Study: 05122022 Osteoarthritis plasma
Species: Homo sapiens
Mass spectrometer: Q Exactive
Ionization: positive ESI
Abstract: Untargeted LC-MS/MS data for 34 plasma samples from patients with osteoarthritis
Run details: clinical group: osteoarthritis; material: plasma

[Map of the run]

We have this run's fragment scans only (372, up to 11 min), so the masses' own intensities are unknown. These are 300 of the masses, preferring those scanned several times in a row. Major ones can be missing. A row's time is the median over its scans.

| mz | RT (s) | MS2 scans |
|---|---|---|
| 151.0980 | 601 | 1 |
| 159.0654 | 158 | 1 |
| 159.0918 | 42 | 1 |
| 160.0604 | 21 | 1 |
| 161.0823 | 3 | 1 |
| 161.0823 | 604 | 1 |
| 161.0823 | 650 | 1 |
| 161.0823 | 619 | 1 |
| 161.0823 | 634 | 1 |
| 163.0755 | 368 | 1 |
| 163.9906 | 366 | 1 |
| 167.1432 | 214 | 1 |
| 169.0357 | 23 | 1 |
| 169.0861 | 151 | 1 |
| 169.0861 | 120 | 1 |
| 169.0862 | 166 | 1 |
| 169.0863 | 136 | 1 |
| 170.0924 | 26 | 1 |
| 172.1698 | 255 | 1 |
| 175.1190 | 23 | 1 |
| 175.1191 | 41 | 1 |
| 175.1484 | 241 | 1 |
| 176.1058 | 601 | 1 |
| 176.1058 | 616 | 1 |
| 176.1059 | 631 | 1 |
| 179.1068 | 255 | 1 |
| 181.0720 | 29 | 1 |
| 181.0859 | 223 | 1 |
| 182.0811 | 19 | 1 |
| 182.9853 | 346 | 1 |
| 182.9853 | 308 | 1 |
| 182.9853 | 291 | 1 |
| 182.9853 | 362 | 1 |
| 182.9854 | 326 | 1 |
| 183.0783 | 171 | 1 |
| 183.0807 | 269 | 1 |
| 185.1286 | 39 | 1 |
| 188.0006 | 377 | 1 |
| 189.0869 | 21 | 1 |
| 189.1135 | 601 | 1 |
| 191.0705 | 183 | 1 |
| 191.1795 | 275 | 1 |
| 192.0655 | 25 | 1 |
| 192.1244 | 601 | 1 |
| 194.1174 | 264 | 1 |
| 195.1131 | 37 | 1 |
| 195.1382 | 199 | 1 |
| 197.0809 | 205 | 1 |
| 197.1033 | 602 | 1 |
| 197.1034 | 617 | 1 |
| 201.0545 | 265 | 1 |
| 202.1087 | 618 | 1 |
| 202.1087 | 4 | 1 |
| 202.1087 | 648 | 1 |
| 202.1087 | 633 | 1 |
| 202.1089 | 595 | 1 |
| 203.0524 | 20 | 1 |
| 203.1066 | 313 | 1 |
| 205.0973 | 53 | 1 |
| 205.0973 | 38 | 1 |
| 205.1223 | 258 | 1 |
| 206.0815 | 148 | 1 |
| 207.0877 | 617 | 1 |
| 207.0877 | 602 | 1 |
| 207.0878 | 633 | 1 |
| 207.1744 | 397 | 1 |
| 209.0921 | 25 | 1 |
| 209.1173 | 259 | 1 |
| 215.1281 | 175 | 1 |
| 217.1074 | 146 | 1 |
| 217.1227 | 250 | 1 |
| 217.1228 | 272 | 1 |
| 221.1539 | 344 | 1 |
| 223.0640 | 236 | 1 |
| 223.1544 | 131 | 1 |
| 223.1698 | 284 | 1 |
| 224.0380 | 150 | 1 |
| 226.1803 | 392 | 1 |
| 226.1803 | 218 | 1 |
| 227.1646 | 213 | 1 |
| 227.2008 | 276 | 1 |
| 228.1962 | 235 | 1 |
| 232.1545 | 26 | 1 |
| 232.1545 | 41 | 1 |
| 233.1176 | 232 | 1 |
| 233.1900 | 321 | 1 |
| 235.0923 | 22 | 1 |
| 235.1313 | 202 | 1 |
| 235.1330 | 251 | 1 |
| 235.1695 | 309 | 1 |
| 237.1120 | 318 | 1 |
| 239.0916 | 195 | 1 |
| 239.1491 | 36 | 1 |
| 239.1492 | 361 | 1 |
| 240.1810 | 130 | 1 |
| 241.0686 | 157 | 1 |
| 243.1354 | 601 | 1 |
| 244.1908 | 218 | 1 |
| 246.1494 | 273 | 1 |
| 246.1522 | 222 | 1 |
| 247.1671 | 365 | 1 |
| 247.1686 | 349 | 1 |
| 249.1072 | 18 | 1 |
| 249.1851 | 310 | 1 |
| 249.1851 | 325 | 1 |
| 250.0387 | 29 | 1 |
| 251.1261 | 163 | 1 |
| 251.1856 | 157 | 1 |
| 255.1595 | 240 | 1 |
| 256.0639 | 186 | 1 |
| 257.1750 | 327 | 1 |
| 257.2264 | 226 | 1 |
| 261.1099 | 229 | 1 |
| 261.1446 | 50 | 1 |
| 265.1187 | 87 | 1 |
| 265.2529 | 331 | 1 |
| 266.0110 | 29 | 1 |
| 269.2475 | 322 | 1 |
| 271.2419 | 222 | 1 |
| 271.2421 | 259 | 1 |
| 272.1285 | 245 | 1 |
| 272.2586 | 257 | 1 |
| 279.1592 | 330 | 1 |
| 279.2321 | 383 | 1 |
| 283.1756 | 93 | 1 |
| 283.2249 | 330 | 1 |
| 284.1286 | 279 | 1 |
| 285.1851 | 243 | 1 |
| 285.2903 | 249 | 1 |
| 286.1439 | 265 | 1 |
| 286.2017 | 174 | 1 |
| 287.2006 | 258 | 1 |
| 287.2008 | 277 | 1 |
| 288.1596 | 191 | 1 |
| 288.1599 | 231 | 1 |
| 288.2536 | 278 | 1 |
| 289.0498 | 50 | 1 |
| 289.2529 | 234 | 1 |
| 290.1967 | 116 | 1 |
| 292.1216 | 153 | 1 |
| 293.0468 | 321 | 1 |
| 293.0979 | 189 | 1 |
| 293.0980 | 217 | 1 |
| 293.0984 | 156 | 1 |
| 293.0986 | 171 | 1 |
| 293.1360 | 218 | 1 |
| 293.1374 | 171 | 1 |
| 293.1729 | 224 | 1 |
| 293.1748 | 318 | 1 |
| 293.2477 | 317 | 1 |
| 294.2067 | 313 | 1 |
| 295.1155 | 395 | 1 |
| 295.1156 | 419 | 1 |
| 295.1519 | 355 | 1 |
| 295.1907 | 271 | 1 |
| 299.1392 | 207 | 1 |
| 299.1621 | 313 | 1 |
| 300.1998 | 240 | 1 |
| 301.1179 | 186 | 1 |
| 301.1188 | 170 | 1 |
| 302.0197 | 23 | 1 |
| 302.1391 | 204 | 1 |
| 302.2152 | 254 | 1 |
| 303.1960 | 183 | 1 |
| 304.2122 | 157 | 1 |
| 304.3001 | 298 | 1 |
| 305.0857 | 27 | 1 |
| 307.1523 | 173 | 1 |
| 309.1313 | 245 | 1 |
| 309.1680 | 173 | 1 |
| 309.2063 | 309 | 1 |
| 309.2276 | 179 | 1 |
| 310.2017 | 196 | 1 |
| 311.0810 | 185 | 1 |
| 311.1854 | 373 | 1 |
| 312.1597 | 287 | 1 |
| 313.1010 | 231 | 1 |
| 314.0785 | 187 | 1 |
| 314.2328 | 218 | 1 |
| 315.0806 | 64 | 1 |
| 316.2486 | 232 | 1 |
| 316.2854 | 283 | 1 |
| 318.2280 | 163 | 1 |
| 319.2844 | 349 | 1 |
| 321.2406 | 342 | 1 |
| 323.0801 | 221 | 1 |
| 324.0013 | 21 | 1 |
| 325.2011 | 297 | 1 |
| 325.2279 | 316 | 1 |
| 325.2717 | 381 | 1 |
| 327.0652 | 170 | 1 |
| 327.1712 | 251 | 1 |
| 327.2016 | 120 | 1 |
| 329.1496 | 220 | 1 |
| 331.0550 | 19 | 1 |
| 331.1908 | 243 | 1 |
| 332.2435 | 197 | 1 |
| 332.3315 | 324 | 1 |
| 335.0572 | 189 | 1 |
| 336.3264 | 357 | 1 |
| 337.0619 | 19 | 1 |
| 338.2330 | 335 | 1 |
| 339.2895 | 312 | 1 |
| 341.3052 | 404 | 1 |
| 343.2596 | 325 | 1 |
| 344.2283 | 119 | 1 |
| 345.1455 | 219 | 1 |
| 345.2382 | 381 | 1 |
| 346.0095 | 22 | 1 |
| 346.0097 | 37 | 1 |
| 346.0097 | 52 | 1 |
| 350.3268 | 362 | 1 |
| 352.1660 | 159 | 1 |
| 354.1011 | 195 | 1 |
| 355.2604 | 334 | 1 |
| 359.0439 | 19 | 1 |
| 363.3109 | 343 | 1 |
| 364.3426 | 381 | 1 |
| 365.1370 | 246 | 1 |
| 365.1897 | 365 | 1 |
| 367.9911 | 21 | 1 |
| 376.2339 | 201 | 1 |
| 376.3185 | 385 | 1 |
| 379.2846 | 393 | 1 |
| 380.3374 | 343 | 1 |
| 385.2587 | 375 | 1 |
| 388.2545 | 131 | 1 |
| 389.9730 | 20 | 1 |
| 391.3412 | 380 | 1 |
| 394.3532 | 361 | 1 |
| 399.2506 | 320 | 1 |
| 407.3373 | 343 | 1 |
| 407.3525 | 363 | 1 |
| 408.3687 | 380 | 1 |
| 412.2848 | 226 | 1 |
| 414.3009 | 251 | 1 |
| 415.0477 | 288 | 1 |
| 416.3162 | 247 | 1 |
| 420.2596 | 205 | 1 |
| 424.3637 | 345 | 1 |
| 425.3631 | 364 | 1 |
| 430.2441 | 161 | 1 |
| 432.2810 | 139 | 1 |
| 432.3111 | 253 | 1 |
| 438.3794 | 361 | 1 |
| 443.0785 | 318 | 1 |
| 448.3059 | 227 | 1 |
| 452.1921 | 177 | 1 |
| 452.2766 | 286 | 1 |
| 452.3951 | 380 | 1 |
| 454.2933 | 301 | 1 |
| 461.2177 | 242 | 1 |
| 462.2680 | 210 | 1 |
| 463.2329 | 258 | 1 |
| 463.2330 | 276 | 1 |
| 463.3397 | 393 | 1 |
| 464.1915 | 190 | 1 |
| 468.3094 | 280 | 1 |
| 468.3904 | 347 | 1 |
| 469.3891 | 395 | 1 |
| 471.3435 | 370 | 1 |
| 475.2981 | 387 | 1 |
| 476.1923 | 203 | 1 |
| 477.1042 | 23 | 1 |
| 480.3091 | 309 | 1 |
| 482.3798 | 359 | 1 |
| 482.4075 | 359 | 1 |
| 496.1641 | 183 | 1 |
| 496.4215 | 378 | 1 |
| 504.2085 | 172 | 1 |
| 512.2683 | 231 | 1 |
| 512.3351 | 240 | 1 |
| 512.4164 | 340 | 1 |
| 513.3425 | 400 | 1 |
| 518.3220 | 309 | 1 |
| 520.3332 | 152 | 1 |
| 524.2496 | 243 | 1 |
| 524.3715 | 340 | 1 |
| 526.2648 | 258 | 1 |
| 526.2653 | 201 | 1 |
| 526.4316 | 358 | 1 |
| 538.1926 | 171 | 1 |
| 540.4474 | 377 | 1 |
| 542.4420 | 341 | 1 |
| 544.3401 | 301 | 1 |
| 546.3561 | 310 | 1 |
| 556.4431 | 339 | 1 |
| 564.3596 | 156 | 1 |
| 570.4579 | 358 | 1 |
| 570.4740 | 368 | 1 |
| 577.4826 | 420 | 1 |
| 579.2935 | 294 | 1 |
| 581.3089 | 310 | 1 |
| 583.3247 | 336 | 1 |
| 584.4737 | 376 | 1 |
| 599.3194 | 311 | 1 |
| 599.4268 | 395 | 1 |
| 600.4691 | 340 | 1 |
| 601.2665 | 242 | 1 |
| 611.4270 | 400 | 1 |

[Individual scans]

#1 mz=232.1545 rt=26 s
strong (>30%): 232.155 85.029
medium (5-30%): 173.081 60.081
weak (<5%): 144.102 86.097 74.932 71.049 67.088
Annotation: Lipid CAR 4:0 (C11H22NO4, [M]+), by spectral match. The spectrum gives chain length, not branching or attachment site.
Assigned peaks:
  60.081 = C3H10N+ (C8H12O4 lost)
  71.049 = C4H7O+ (C7H15NO3 lost)
  85.029 = C4H5O2+ (C7H17NO2 lost)
  144.102 = C7H14NO2+ (C4H8O2 lost)
  173.081 = C8H13O4+ (C3H9N lost)
  232.155 = precursor

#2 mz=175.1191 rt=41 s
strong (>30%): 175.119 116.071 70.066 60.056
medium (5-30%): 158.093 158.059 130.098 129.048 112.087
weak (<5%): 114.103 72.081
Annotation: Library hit: Arginine; C6H14N4O2; [M+H]+; N=C(N)NCCCC(N)C(=O)O.
Assigned peaks:
  70.066 = C4H8N+ (C2H7N3O2 lost)
  72.081 = C4H10N+ (C2H5N3O2 lost)
  112.087 = C5H10N3+ (CH5NO2 lost)
  114.103 = C5H12N3+ (CH3NO2 lost)
  116.071 = C5H10NO2+ (piece *CCCC(N)C(=O)O)
  130.098 = C5H12N3O+ (CH3NO lost)
  158.093 = C6H12N3O2+ (NH3 lost)
  175.119 = precursor

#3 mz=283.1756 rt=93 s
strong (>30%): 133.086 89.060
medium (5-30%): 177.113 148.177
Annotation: [M+H]+ of C12H26O7: Hexaethylene glycol, OCCOCCOCCOCCOCCOCCO. Class: Organooxygen compounds.
Structure candidates for C12H26O7 [M+H]+, most likely first:
  Hexaethylene glycol, OCCOCCOCCOCCOCCOCCO: 94%
  none of these: 6%
Assigned peaks:
  89.060 = C4H9O2+ (piece *CCOCCO)
  133.086 = C6H13O3+ (piece *CCOCCOCCO)
  177.113 = C8H17O4+ (piece *CCOCCOCCOCCO)

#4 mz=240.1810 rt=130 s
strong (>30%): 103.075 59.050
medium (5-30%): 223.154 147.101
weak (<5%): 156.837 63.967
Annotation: [M+NH4]+ of C10H22O5: Tetraglyme, COCCOCCOCCOCCOC. Class: Organooxygen compounds.
Structure candidates for C10H22O5 [M+NH4]+, most likely first:
  Tetraglyme, COCCOCCOCCOCCOC: 99%
  none of these: 1%
Assigned peaks:
  59.050 = C3H7O+
  103.075 = C5H11O2+ (piece *CCOCCOC)
  147.101 = C7H15O3+ (piece *CCOCCOCCOC)
  223.154 = C10H23O5+ (NH3 lost)

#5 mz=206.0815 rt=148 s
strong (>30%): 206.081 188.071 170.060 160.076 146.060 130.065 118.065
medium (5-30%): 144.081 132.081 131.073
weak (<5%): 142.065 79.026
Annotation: Level 2: Indolelactic acid | C11H11NO3 | [M+H]+ | O=C(O)C(O)Cc1c[nH]c2ccccc12.
Assigned peaks:
  118.065 = C8H8N+ (piece *c1c[nH]c2ccccc12)
  130.065 = C9H8N+ indolylmethyl (quinolinium)
  132.081 = C9H10N+ (piece *Cc1c[nH]c2ccccc12)
  142.065 = C10H8N+ (CH2O2 + H2O lost)
  144.081 = C10H10N+ (CH2O3 lost)
  146.060 = C9H8NO+ (C2H4O2 lost)
  160.076 = C10H10NO+ (CH2O2 lost)
  170.060 = C11H8NO+ (2 H2O lost)
  188.071 = C11H10NO2+ (H2O lost)
  206.081 = precursor

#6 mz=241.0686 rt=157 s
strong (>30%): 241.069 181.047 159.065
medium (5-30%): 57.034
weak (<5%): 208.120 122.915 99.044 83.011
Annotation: [M+Na]+ of C9H14O6: triacetin, CC(=O)OCC(COC(C)=O)OC(C)=O. Class: Glycerolipids.
Structure candidates for C9H14O6 [M+Na]+, most likely first:
  triacetin, CC(=O)OCC(COC(C)=O)OC(C)=O: 90%
  none of these: 10%
Assigned peaks:
  57.034 = C3H5O+ (C6H9NaO5 lost)
  159.065 = C7H11O4+ (C2H3NaO2 lost)
  181.047 = C7H10NaO4+ (C2H4O2 lost)
  241.069 = precursor

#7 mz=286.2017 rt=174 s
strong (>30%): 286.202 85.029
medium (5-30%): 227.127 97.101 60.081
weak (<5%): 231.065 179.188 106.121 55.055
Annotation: Lipid: CAR 8:1 (C15H27NO4, [M+H]+). The chain is known only by its carbons and double bonds.
Assigned peaks:
  60.081 = C3H10N+
  85.029 = C4H5O2+
  97.101 = C7H13+ (C8H15NO4 lost)
  227.127 = C12H19O4+ (C3H9N lost)
  286.202 = precursor

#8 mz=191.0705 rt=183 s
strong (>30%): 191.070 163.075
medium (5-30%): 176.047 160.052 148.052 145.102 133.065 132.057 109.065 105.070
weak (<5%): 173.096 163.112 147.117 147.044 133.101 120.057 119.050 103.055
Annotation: 3,4-Dimethoxycinnamic acid, C11H12O4, [M+H-H2O]+, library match (level 2). SMILES COc1ccc(C=CC(=O)O)cc1OC No standard was run, so an isomer is possible.
Assigned peaks:
  103.055 = C8H7+ (C3H4O3 lost)
  105.070 = C8H9+ (C3H2O3 lost)
  119.050 = C8H7O+ (C3H4O2 lost)
  132.057 = C9H8O+•
  133.065 = C9H9O+ (C2H2O2 lost)
  147.044 = C9H7O2+ coumaroyl acylium
  148.052 = C9H8O2+•
  160.052 = C10H8O2+•
  163.075 = C10H11O2+ (CO lost)
  176.047 = C10H8O3+•
  191.070 = precursor

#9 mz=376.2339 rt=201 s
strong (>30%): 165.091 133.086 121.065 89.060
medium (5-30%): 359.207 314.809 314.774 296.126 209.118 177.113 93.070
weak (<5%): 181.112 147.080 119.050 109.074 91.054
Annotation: [M+NH4]+ of C18H30O7, probably OCCOCCOCCOCCOCCOCCOc1ccccc1. Class: Phenol ethers.
Structure candidates for C18H30O7 [M+NH4]+, most likely first:
  OCCOCCOCCOCCOCCOCCOc1ccccc1: 77%
  none of these: 23%
Assigned peaks:
  89.060 = C4H9O2+ (piece *CCOCCO)
  91.054 = C7H7+
  93.070 = C7H9+
  121.065 = C8H9O+ (piece *CCOc1ccccc1)
  133.086 = C6H13O3+ (piece *CCOCCOCCO)
  147.080 = C10H11O+
  165.091 = C10H13O2+ (piece *CCOCCOc1ccccc1)
  177.113 = C8H17O4+ (piece *CCOCCOCCOCCO)
  359.207 = C18H31O7+ (NH3 lost)

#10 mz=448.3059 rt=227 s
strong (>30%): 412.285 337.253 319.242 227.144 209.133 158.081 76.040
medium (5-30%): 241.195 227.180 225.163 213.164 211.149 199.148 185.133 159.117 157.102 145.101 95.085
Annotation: C26H43NO6, seen as [M+H-H2O]+. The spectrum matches glycocholic acid, CC(CCC(=O)NCC(=O)O)C1CCC2C3C(O)CC4CC(O)CCC4(C)C3CC(O)C12C (MSI level 2).
Assigned peaks:
  76.040 = C2H6NO2+
  95.085 = C7H11+
  145.101 = C11H13+
  157.102 = C12H13+
  158.081 = C7H12NO3+ (piece *C(C)CCC(=O)NCC(=O)O)
  159.117 = C12H15+
  185.133 = C14H17+
  199.148 = C15H19+
  209.133 = C16H17+
  211.149 = C16H19+
  213.164 = C16H21+
  225.163 = C17H21+
  227.144 = C16H19O+
  227.180 = C17H23+
  241.195 = C18H25+
  319.242 = C24H31+
  337.253 = C24H33O+
  412.285 = C26H38NO3+ (2 H2O lost)

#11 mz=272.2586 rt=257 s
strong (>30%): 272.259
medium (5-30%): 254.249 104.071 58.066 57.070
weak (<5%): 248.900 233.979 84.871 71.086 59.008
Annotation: Likely 2-(Dodecyldimethylammonio)acetate, CCCCCCCCCCCC[N+](C)(C)CC(=O)[O-] or a close isomer (C16H33NO2, [M+H]+). Class: Carboxylic acids and derivatives.
Assigned peaks:
  57.070 = C4H9+
  58.066 = C3H8N+
  71.086 = C5H11+
  104.071 = C4H10NO2+ (C12H24 lost)
  254.249 = C16H32NO+ (H2O lost)
  272.259 = precursor

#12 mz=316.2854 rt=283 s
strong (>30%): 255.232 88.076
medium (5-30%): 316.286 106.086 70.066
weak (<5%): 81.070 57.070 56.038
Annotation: Likely N,N-bis(2-hydroxyethyl)tetradecanamide, CCCCCCCCCCCCCC(=O)N(CCO)CCO or a close isomer (C18H37NO3, [M+H]+). Class: Fatty Acyls.
Assigned peaks:
  70.066 = C4H8N+
  88.076 = C4H10NO+
  106.086 = C4H12NO2+
  255.232 = C16H31O2+ (C2H7NO lost)
  316.286 = precursor

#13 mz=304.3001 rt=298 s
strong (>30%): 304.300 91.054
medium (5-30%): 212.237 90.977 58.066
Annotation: [M]+ of C21H38N: Benzododecinium, CCCCCCCCCCCC[N+](C)(C)Cc1ccccc1, or an isomer much like it. Class: Benzene and substituted derivatives.
Assigned peaks:
  58.066 = C3H8N+
  91.054 = C7H7+
  212.237 = C14H30N+ (C7H8 lost)
  304.300 = precursor

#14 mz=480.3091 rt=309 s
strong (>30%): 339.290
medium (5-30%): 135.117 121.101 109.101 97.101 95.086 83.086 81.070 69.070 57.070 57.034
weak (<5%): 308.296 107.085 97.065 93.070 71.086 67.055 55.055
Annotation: LPE 18:1, C23H46NO7P, [M+H]+; lysophosphatidylethanolamine by its class-specific fragments. The chain is known only by its carbons and double bonds.
Assigned peaks:
  55.055 = C4H7+
  57.034 = C3H5O+
  57.070 = C4H9+
  67.055 = C5H7+
  69.070 = C5H9+
  81.070 = C6H9+
  83.086 = C6H11+
  95.086 = C7H11+
  97.101 = C7H13+
  109.101 = C8H13+
  121.101 = C9H13+
  135.117 = C10H15+
  339.290 = C21H39O3+ (C2H8NO4P lost)

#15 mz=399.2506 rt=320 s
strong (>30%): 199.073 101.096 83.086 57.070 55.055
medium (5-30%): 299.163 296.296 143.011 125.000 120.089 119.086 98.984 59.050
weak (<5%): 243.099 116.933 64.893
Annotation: [M+H]+ of C18H39O7P: Tri(butoxyethyl)phosphate, CCCCOCCOP(=O)(OCCOCCCC)OCCOCCCC. Class: Organic phosphoric acids and derivatives.
Structure candidates for C18H39O7P [M+H]+, most likely first:
  Tri(butoxyethyl)phosphate, CCCCOCCOP(=O)(OCCOCCCC)OCCOCCCC: 96%
  none of these: 4%
Assigned peaks:
  55.055 = C4H7+
  57.070 = C4H9+ (piece *CCCC)
  59.050 = C3H7O+
  83.086 = C6H11+
  98.984 = H4O4P+
  101.096 = C6H13O+ (piece *CCOCCCC)
  119.086 = C9H11+
  125.000 = C2H6O4P+
  143.011 = C2H8O5P+
  199.073 = C6H16O5P+
  243.099 = C8H20O6P+ (C10H20O lost)
  299.163 = C12H28O6P+ (piece *OP(=O)(OCCOCCCC)OCCOCCCC)

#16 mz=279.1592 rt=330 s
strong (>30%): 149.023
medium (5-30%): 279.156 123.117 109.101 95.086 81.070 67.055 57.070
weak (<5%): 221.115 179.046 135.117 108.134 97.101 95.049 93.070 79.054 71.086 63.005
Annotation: Tentatively Dibutyl phthalate, CCCCOC(=O)c1ccccc1C(=O)OCCCC or a related isomer (C16H22O4, [M+H]+). Class: Benzene and substituted derivatives.
Assigned peaks:
  57.070 = C4H9+
  67.055 = C5H7+
  71.086 = C5H11+
  81.070 = C6H9+ (C10H14O4 lost)
  95.049 = C6H7O+ (C10H16O3 lost)
  95.086 = C7H11+ (C9H12O4 lost)
  109.101 = C8H13+ (C8H10O4 lost)
  123.117 = C9H15+ (C7H8O4 lost)
  149.023 = C8H5O3+ (C8H18O lost)
  279.156 = precursor

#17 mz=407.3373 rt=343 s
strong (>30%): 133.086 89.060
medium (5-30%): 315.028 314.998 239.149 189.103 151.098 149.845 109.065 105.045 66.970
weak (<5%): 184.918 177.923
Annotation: Likely Laureth-5, CCCCCCCCCCCCOCCOCCOCCOCCOCCO or a close isomer (C22H46O6, [M+H]+). Class: Organooxygen compounds.
Assigned peaks:
  109.065 = C7H9O+
  239.149 = C10H23O6+ (C12H24 lost)

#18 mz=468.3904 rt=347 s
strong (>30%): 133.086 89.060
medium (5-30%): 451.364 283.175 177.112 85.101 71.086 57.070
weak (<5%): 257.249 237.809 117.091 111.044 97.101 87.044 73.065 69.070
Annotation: Tentatively Hexaethylene glycol monododecyl ether, CCCCCCCCCCCCOCCOCCOCCOCCOCCOCCO or a related isomer (C24H50O7, [M+NH4]+). Class: Organooxygen compounds.
Assigned peaks:
  57.070 = C4H9+
  71.086 = C5H11+
  73.065 = C4H9O+
  85.101 = C6H13+
  283.175 = C12H27O7+ (C12H27N lost)
  451.364 = C24H51O7+ (NH3 lost)

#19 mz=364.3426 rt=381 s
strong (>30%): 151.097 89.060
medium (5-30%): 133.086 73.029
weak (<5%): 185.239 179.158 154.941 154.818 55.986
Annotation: Tentatively 2-[2-(2-tetradecoxyethoxy)ethoxy]ethanol, CCCCCCCCCCCCCCOCCOCCOCCO or a related isomer (C20H42O4, [M+NH4]+).
Assigned peaks:
  73.029 = C3H5O2+
  151.097 = C6H15O4+

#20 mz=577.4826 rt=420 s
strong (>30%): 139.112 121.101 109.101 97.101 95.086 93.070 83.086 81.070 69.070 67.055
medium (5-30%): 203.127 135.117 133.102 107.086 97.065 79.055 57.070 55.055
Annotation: Tentatively the lipid FA 36:3;O4 (C36H66O6, [M+H-H2O]+).
Assigned peaks:
  55.055 = C4H7+
  57.070 = C4H9+
  67.055 = C5H7+
  69.070 = C5H9+
  79.055 = C6H7+
  81.070 = C6H9+
  83.086 = C6H11+
  93.070 = C7H9+
  95.086 = C7H11+
  97.065 = C6H9O+
  97.101 = C7H13+
  107.086 = C8H11+
  109.101 = C8H13+
  121.101 = C9H13+
  133.102 = C10H13+
  135.117 = C10H15+
  139.112 = C9H15O+
  203.127 = C10H19O4+

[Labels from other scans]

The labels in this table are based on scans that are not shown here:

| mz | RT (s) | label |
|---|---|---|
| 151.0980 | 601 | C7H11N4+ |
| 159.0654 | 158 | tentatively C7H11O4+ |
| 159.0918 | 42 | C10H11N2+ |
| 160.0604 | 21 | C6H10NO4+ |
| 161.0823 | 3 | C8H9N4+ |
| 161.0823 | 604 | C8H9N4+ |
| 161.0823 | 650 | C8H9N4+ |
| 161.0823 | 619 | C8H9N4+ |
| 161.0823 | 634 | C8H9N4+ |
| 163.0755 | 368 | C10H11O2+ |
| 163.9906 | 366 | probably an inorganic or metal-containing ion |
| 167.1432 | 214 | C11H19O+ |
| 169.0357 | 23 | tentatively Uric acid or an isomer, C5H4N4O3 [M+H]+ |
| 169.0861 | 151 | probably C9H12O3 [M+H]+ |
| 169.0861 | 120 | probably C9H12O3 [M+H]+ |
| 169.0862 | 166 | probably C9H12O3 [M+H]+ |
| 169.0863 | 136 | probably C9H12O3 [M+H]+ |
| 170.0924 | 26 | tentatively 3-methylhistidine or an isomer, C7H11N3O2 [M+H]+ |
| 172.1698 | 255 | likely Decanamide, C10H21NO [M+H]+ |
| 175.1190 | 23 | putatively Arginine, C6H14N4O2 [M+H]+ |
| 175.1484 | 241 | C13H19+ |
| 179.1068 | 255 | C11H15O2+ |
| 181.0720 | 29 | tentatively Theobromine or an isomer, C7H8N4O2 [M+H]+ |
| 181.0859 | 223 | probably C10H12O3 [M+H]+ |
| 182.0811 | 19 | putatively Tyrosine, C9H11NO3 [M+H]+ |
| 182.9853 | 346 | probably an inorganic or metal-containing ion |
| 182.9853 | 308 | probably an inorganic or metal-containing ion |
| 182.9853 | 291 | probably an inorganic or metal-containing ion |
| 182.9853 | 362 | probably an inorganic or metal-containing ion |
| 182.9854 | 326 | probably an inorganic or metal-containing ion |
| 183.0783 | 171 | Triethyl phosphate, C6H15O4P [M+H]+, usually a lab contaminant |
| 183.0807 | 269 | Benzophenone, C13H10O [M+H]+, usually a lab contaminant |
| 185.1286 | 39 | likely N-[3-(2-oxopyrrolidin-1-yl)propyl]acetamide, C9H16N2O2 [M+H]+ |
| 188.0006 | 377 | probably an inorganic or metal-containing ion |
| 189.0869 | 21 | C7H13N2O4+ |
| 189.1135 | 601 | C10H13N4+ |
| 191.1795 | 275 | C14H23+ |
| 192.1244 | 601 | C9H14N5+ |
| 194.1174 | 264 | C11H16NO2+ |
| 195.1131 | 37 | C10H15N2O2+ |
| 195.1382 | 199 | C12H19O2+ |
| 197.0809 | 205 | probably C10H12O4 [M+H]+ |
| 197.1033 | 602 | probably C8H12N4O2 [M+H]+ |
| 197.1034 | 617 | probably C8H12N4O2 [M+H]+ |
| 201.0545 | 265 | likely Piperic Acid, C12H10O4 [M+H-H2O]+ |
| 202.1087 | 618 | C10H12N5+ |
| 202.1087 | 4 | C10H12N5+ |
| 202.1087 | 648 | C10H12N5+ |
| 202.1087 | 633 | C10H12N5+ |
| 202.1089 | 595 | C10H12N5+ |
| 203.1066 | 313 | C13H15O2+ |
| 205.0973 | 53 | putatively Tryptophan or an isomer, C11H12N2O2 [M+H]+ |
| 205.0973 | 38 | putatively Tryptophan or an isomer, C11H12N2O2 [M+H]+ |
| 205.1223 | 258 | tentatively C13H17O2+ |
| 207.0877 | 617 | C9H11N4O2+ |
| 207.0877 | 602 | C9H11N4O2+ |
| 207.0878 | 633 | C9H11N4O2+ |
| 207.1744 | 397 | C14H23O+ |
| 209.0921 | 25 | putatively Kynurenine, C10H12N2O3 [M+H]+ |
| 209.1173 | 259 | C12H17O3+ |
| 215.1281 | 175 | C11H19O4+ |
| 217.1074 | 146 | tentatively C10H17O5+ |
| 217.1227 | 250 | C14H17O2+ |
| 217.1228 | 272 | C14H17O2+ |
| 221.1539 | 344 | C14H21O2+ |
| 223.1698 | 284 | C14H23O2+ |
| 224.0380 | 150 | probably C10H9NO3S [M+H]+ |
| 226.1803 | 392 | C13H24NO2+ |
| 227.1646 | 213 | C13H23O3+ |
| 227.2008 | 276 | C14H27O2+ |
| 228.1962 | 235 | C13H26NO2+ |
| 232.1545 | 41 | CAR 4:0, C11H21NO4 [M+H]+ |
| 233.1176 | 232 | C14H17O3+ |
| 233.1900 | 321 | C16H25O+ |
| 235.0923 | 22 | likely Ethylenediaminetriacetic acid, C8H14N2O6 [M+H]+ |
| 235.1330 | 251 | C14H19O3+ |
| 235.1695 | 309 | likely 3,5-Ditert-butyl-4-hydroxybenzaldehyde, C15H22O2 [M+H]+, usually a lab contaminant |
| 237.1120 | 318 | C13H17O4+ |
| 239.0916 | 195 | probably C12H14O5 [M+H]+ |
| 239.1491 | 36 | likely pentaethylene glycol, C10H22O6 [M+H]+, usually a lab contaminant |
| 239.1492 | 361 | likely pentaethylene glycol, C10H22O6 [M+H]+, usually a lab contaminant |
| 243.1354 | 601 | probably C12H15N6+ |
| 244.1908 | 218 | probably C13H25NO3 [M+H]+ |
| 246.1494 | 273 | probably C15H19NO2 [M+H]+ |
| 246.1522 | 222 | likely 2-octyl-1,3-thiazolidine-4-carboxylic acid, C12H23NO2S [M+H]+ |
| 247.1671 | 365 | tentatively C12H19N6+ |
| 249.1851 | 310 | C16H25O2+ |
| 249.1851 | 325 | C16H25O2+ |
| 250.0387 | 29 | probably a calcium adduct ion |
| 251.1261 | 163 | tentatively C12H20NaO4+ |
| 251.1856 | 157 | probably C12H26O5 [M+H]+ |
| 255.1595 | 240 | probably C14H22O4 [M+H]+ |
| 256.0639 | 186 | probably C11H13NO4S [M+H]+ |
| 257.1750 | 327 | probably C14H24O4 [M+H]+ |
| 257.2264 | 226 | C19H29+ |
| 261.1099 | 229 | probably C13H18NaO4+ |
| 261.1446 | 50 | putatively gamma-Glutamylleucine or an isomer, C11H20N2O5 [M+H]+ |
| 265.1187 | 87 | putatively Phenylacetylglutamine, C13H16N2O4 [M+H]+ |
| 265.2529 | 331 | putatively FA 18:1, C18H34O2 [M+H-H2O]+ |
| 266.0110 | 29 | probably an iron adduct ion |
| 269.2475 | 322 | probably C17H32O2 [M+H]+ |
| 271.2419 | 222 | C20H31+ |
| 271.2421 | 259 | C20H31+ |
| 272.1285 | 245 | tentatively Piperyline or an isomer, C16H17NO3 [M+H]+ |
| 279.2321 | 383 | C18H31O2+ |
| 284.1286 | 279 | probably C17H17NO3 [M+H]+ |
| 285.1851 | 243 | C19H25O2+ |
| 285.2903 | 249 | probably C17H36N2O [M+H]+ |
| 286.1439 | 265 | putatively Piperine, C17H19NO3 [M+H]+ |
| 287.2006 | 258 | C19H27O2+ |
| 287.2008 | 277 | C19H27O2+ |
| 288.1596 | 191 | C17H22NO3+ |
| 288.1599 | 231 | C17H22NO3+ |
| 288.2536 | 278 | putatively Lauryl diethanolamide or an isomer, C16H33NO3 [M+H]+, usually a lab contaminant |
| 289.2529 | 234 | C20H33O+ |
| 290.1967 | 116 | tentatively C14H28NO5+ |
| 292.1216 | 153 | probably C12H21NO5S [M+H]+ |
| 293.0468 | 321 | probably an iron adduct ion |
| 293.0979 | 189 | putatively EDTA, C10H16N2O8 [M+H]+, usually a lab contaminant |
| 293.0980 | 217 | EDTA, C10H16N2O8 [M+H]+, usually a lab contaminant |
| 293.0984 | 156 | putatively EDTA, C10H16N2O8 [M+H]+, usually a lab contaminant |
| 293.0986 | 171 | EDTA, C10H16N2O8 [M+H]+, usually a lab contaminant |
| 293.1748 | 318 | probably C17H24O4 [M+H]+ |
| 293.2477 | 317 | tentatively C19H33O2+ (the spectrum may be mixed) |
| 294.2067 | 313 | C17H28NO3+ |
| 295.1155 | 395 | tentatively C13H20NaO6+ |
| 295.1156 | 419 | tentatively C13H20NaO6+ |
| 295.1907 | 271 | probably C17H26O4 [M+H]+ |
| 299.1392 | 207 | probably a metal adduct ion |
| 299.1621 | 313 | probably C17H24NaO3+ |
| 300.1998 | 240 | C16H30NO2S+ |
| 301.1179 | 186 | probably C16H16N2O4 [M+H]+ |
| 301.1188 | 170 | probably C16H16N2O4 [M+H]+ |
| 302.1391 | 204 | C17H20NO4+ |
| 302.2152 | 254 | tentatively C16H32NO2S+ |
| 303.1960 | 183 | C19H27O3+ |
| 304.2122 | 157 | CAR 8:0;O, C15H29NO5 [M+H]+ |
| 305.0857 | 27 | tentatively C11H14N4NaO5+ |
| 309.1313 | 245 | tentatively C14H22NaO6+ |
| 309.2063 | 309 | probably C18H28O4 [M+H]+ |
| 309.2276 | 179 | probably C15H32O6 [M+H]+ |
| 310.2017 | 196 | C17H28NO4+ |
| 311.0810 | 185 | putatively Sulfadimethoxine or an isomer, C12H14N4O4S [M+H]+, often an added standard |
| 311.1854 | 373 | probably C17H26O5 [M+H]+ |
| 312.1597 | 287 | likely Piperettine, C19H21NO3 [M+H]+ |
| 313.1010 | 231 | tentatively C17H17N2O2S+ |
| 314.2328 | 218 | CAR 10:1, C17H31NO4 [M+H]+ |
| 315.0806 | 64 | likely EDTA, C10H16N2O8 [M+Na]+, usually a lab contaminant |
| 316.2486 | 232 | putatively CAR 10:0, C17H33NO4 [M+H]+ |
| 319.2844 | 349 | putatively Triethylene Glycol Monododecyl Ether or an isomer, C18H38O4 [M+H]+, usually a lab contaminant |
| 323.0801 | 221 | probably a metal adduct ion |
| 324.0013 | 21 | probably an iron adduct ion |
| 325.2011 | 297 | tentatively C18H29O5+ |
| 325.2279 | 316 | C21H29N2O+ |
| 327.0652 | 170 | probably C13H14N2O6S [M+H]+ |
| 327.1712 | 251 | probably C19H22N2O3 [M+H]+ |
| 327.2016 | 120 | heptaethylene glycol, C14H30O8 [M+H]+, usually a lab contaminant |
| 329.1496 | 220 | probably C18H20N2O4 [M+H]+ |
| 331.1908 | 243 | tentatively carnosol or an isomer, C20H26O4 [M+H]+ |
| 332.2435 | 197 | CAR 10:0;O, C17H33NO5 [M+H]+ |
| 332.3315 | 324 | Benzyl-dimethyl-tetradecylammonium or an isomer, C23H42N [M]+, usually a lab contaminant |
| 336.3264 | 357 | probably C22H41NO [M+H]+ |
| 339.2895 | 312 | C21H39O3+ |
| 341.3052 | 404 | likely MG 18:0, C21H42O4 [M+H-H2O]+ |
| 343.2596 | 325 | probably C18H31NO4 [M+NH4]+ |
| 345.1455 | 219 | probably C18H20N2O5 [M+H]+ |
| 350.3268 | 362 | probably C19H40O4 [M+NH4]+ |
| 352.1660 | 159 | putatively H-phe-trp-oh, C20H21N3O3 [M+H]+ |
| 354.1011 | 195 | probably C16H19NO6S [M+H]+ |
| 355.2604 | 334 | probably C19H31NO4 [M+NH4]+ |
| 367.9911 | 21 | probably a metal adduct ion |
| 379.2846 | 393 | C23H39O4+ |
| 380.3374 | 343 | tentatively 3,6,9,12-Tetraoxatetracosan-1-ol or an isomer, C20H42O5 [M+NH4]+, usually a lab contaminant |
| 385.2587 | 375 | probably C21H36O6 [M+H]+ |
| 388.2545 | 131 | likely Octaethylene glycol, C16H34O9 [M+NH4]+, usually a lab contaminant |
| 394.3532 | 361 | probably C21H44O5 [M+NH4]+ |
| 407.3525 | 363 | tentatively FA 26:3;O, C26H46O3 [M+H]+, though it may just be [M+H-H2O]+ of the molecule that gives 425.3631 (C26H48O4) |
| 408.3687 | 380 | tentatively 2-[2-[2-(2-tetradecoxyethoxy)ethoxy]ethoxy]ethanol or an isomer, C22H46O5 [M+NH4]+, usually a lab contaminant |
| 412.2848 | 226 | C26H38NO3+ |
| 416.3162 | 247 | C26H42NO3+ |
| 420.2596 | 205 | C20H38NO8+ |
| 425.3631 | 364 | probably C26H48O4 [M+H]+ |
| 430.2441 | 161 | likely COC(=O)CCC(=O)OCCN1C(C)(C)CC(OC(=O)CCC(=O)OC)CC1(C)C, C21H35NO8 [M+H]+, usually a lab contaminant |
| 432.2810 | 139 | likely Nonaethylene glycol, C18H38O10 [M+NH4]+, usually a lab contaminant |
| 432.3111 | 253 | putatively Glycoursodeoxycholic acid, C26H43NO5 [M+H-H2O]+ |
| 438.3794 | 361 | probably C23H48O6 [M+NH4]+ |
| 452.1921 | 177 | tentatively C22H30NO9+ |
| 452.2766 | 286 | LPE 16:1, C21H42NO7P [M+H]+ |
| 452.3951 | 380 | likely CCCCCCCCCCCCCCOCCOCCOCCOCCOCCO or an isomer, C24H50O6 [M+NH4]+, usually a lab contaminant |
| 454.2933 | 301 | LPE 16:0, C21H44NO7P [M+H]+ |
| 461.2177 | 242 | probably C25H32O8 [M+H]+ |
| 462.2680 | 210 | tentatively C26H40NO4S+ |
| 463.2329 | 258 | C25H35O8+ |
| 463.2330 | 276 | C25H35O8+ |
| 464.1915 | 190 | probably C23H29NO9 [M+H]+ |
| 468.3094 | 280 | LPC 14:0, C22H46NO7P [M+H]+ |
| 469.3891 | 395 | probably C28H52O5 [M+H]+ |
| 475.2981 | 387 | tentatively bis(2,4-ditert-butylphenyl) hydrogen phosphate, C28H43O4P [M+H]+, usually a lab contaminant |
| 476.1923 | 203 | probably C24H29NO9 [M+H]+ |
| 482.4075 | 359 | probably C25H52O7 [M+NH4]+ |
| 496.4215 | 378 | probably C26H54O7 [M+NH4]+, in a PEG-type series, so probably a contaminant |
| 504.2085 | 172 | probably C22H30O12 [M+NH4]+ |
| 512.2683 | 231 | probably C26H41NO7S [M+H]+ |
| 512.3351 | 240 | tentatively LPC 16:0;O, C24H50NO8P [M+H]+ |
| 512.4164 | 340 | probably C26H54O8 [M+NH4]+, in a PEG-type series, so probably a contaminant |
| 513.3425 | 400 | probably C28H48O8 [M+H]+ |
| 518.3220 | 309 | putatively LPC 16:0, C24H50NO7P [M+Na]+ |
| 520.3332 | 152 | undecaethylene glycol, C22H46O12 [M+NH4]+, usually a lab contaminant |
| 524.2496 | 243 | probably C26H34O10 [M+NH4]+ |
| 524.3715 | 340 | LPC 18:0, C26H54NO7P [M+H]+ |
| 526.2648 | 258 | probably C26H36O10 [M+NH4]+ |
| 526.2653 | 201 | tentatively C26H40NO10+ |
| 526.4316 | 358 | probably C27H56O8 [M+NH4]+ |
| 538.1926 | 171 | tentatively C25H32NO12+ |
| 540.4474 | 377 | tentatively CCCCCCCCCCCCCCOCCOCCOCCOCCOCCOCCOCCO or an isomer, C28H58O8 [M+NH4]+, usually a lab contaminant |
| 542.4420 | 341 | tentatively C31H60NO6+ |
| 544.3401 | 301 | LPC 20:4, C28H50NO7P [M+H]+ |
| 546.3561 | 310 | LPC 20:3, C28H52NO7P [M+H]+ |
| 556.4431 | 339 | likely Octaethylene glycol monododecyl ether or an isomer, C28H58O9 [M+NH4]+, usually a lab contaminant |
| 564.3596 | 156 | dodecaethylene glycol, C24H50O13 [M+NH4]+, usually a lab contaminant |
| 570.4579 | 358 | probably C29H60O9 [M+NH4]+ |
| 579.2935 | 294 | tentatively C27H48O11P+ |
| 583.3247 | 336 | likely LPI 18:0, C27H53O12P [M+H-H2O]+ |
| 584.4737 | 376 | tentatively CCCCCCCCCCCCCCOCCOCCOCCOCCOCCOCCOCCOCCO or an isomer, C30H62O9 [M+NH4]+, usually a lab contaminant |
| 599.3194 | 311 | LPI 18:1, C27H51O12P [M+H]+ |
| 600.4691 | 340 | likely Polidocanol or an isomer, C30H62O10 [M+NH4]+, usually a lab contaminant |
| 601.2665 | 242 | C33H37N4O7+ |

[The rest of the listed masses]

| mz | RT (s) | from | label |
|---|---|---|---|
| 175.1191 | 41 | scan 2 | putatively Arginine, C6H14N4O2 [M+H]+ |
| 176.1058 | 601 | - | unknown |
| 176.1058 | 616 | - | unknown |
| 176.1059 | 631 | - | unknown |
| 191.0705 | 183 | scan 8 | putatively 3,4-Dimethoxycinnamic acid, C11H12O4 [M+H-H2O]+ |
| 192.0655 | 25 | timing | probably [M+H-NH3]+ of the molecule that gives 209.0921 (putatively Kynurenine) |
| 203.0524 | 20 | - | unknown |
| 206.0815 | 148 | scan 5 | putatively Indolelactic acid, C11H11NO3 [M+H]+ |
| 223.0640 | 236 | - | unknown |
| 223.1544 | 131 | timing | probably [M+H]+ of the molecule that gives 240.1810 (Tetraglyme), usually a lab contaminant |
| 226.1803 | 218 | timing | probably [M+H-H2O]+ of the molecule that gives 244.1908 (C13H25NO3) |
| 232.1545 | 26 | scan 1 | putatively CAR 4:0, C11H22NO4 [M]+ |
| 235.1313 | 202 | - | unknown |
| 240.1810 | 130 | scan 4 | Tetraglyme, C10H22O5 [M+NH4]+, usually a lab contaminant |
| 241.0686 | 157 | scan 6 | triacetin, C9H14O6 [M+Na]+ |
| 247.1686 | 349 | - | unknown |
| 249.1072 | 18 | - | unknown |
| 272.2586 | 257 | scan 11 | likely 2-(Dodecyldimethylammonio)acetate or an isomer, C16H33NO2 [M+H]+, usually a lab contaminant |
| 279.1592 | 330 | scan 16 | tentatively Dibutyl phthalate or an isomer, C16H22O4 [M+H]+, usually a lab contaminant |
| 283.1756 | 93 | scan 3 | Hexaethylene glycol, C12H26O7 [M+H]+, usually a lab contaminant |
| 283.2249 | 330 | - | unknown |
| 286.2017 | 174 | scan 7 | CAR 8:1, C15H27NO4 [M+H]+ |
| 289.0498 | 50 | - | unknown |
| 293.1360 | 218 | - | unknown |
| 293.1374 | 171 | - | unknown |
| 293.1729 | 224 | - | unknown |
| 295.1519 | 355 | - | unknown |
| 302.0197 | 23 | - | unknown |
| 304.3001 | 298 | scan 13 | Benzododecinium or an isomer, C21H38N [M]+, usually a lab contaminant |
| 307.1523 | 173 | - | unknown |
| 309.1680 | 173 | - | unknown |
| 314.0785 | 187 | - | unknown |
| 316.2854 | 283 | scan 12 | likely N,N-bis(2-hydroxyethyl)tetradecanamide or an isomer, C18H37NO3 [M+H]+, usually a lab contaminant |
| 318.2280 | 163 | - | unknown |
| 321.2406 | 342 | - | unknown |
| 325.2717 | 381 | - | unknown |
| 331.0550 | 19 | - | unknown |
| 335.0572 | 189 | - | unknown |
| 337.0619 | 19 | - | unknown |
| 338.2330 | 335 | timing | probably [M+H]+ of the molecule that gives 355.2604 (C19H31NO4) |
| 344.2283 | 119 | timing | probably [M+NH4]+ of the molecule that gives 327.2016 (heptaethylene glycol), usually a lab contaminant |
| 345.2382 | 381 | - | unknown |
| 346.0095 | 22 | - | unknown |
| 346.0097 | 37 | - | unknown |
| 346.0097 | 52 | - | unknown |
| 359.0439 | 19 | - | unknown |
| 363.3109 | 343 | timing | probably [M+H]+ of the molecule that gives 380.3374 (tentatively 3,6,9,12-Tetraoxatetracosan-1-ol or an isomer), usually a lab contaminant |
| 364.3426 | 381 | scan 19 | tentatively 2-[2-(2-tetradecoxyethoxy)ethoxy]ethanol or an isomer, C20H42O4 [M+NH4]+, usually a lab contaminant |
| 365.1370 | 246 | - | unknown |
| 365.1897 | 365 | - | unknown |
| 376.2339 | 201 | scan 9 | likely OCCOCCOCCOCCOCCOCCOc1ccccc1, C18H30O7 [M+NH4]+, usually a lab contaminant |
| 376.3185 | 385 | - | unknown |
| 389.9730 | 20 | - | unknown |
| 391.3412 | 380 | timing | probably [M+H]+ of the molecule that gives 408.3687 (C22H46O5), usually a lab contaminant |
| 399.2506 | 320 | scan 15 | Tri(butoxyethyl)phosphate, C18H39O7P [M+H]+, usually a lab contaminant |
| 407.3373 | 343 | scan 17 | likely Laureth-5 or an isomer, C22H46O6 [M+H]+, usually a lab contaminant |
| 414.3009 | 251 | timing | probably [M+H-2H2O]+ of the molecule that gives 432.3111 (putatively Glycoursodeoxycholic acid) |
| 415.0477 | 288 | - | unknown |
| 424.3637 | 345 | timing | probably [M+NH4]+ of the molecule that gives 407.3373 (likely Laureth-5 or an isomer), usually a lab contaminant |
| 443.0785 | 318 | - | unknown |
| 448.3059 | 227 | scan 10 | putatively glycocholic acid, C26H43NO6 [M+H-H2O]+ |
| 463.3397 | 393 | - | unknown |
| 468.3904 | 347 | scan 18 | tentatively Hexaethylene glycol monododecyl ether or an isomer, C24H50O7 [M+NH4]+, usually a lab contaminant |
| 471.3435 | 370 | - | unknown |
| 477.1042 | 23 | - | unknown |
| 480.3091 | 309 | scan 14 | LPE 18:1, C23H46NO7P [M+H]+ |
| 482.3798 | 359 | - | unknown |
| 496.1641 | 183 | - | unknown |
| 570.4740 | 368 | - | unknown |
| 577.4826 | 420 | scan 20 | tentatively FA 36:3;O4, C36H66O6 [M+H-H2O]+ |
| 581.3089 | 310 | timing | probably [M+H-H2O]+ of the molecule that gives 599.3194 (LPI 18:1) |
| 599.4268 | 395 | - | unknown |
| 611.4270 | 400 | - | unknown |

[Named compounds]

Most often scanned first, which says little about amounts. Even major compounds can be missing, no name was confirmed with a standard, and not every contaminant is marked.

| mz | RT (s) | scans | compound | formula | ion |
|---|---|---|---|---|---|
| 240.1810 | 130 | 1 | Tetraglyme, usually a lab contaminant | C10H22O5 | [M+NH4]+ |
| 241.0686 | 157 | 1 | triacetin | C9H14O6 | [M+Na]+ |
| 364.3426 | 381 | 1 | tentatively 2-[2-(2-tetradecoxyethoxy)ethoxy]ethanol or an isomer, usually a lab contaminant | C20H42O4 | [M+NH4]+ |
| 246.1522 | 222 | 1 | likely 2-octyl-1,3-thiazolidine-4-carboxylic acid | C12H23NO2S | [M+H]+ |
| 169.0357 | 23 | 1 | tentatively Uric acid or an isomer | C5H4N4O3 | [M+H]+ |
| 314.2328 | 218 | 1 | CAR 10:1 | C17H31NO4 | [M+H]+ |
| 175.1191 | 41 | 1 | putatively Arginine | C6H14N4O2 | [M+H]+ |
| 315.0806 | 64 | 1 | likely EDTA, usually a lab contaminant | C10H16N2O8 | [M+Na]+ |
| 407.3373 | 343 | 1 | likely Laureth-5 or an isomer, usually a lab contaminant | C22H46O6 | [M+H]+ |
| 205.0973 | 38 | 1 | putatively Tryptophan or an isomer | C11H12N2O2 | [M+H]+ |
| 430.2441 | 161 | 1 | likely COC(=O)CCC(=O)OCCN1C(C)(C)CC(OC(=O)CCC(=O)OC)CC1(C)C, usually a lab contaminant | C21H35NO8 | [M+H]+ |
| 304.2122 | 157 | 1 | CAR 8:0;O | C15H29NO5 | [M+H]+ |
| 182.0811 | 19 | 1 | putatively Tyrosine | C9H11NO3 | [M+H]+ |
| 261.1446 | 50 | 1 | putatively gamma-Glutamylleucine or an isomer | C11H20N2O5 | [M+H]+ |
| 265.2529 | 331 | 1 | putatively FA 18:1 | C18H34O2 | [M+H-H2O]+ |
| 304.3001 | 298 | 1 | Benzododecinium or an isomer, usually a lab contaminant | C21H38N | [M]+ |
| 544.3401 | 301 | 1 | LPC 20:4 | C28H50NO7P | [M+H]+ |
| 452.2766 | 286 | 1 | LPE 16:1 | C21H42NO7P | [M+H]+ |
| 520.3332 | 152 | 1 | undecaethylene glycol, usually a lab contaminant | C22H46O12 | [M+NH4]+ |
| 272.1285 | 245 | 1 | tentatively Piperyline or an isomer | C16H17NO3 | [M+H]+ |
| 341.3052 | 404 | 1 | likely MG 18:0 | C21H42O4 | [M+H-H2O]+ |
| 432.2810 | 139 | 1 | likely Nonaethylene glycol, usually a lab contaminant | C18H38O10 | [M+NH4]+ |
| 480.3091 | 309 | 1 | LPE 18:1 | C23H46NO7P | [M+H]+ |
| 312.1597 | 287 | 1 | likely Piperettine | C19H21NO3 | [M+H]+ |
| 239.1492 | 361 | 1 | likely pentaethylene glycol, usually a lab contaminant | C10H22O6 | [M+H]+ |
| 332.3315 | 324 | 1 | Benzyl-dimethyl-tetradecylammonium or an isomer, usually a lab contaminant | C23H42N | [M]+ |
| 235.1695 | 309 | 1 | likely 3,5-Ditert-butyl-4-hydroxybenzaldehyde, usually a lab contaminant | C15H22O2 | [M+H]+ |
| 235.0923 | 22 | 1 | likely Ethylenediaminetriacetic acid | C8H14N2O6 | [M+H]+ |
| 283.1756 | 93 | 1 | Hexaethylene glycol, usually a lab contaminant | C12H26O7 | [M+H]+ |
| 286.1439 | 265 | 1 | putatively Piperine | C17H19NO3 | [M+H]+ |
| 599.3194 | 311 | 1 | LPI 18:1 | C27H51O12P | [M+H]+ |
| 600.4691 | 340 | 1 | likely Polidocanol or an isomer, usually a lab contaminant | C30H62O10 | [M+NH4]+ |
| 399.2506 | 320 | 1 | Tri(butoxyethyl)phosphate, usually a lab contaminant | C18H39O7P | [M+H]+ |
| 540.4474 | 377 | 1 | tentatively CCCCCCCCCCCCCCOCCOCCOCCOCCOCCOCCOCCO or an isomer, usually a lab contaminant | C28H58O8 | [M+NH4]+ |
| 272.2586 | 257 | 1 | likely 2-(Dodecyldimethylammonio)acetate or an isomer, usually a lab contaminant | C16H33NO2 | [M+H]+ |
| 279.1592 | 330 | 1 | tentatively Dibutyl phthalate or an isomer, usually a lab contaminant | C16H22O4 | [M+H]+ |
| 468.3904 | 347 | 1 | tentatively Hexaethylene glycol monododecyl ether or an isomer, usually a lab contaminant | C24H50O7 | [M+NH4]+ |
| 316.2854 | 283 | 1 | likely N,N-bis(2-hydroxyethyl)tetradecanamide or an isomer, usually a lab contaminant | C18H37NO3 | [M+H]+ |
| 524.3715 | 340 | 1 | LPC 18:0 | C26H54NO7P | [M+H]+ |
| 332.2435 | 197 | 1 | CAR 10:0;O | C17H33NO5 | [M+H]+ |
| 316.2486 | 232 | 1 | putatively CAR 10:0 | C17H33NO4 | [M+H]+ |
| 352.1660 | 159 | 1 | putatively H-phe-trp-oh | C20H21N3O3 | [M+H]+ |
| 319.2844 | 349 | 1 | putatively Triethylene Glycol Monododecyl Ether or an isomer, usually a lab contaminant | C18H38O4 | [M+H]+ |
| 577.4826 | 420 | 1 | tentatively FA 36:3;O4 | C36H66O6 | [M+H-H2O]+ |
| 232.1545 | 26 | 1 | putatively CAR 4:0 | C11H22NO4 | [M]+ |
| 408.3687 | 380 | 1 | tentatively 2-[2-[2-(2-tetradecoxyethoxy)ethoxy]ethoxy]ethanol or an isomer, usually a lab contaminant | C22H46O5 | [M+NH4]+ |
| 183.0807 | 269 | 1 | Benzophenone, usually a lab contaminant | C13H10O | [M+H]+ |
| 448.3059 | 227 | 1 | putatively glycocholic acid | C26H43NO6 | [M+H-H2O]+ |
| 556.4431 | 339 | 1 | likely Octaethylene glycol monododecyl ether or an isomer, usually a lab contaminant | C28H58O9 | [M+NH4]+ |
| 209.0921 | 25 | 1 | putatively Kynurenine | C10H12N2O3 | [M+H]+ |
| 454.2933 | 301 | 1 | LPE 16:0 | C21H44NO7P | [M+H]+ |
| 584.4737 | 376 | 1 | tentatively CCCCCCCCCCCCCCOCCOCCOCCOCCOCCOCCOCCOCCO or an isomer, usually a lab contaminant | C30H62O9 | [M+NH4]+ |
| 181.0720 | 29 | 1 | tentatively Theobromine or an isomer | C7H8N4O2 | [M+H]+ |
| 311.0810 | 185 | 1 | putatively Sulfadimethoxine or an isomer, often an added standard | C12H14N4O4S | [M+H]+ |
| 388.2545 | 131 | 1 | likely Octaethylene glycol, usually a lab contaminant | C16H34O9 | [M+NH4]+ |
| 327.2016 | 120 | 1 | heptaethylene glycol, usually a lab contaminant | C14H30O8 | [M+H]+ |
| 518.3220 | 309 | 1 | putatively LPC 16:0 | C24H50NO7P | [M+Na]+ |
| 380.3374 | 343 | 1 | tentatively 3,6,9,12-Tetraoxatetracosan-1-ol or an isomer, usually a lab contaminant | C20H42O5 | [M+NH4]+ |
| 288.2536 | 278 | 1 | putatively Lauryl diethanolamide or an isomer, usually a lab contaminant | C16H33NO3 | [M+H]+ |
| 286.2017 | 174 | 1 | CAR 8:1 | C15H27NO4 | [M+H]+ |
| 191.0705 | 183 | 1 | putatively 3,4-Dimethoxycinnamic acid | C11H12O4 | [M+H-H2O]+ |
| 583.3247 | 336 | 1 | likely LPI 18:0 | C27H53O12P | [M+H-H2O]+ |
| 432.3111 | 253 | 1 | putatively Glycoursodeoxycholic acid | C26H43NO5 | [M+H-H2O]+ |
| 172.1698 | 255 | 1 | likely Decanamide | C10H21NO | [M+H]+ |
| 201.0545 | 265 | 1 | likely Piperic Acid | C12H10O4 | [M+H-H2O]+ |
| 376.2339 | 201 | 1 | likely OCCOCCOCCOCCOCCOCCOc1ccccc1, usually a lab contaminant | C18H30O7 | [M+NH4]+ |
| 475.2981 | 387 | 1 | tentatively bis(2,4-ditert-butylphenyl) hydrogen phosphate, usually a lab contaminant | C28H43O4P | [M+H]+ |
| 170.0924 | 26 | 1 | tentatively 3-methylhistidine or an isomer | C7H11N3O2 | [M+H]+ |
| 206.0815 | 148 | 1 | putatively Indolelactic acid | C11H11NO3 | [M+H]+ |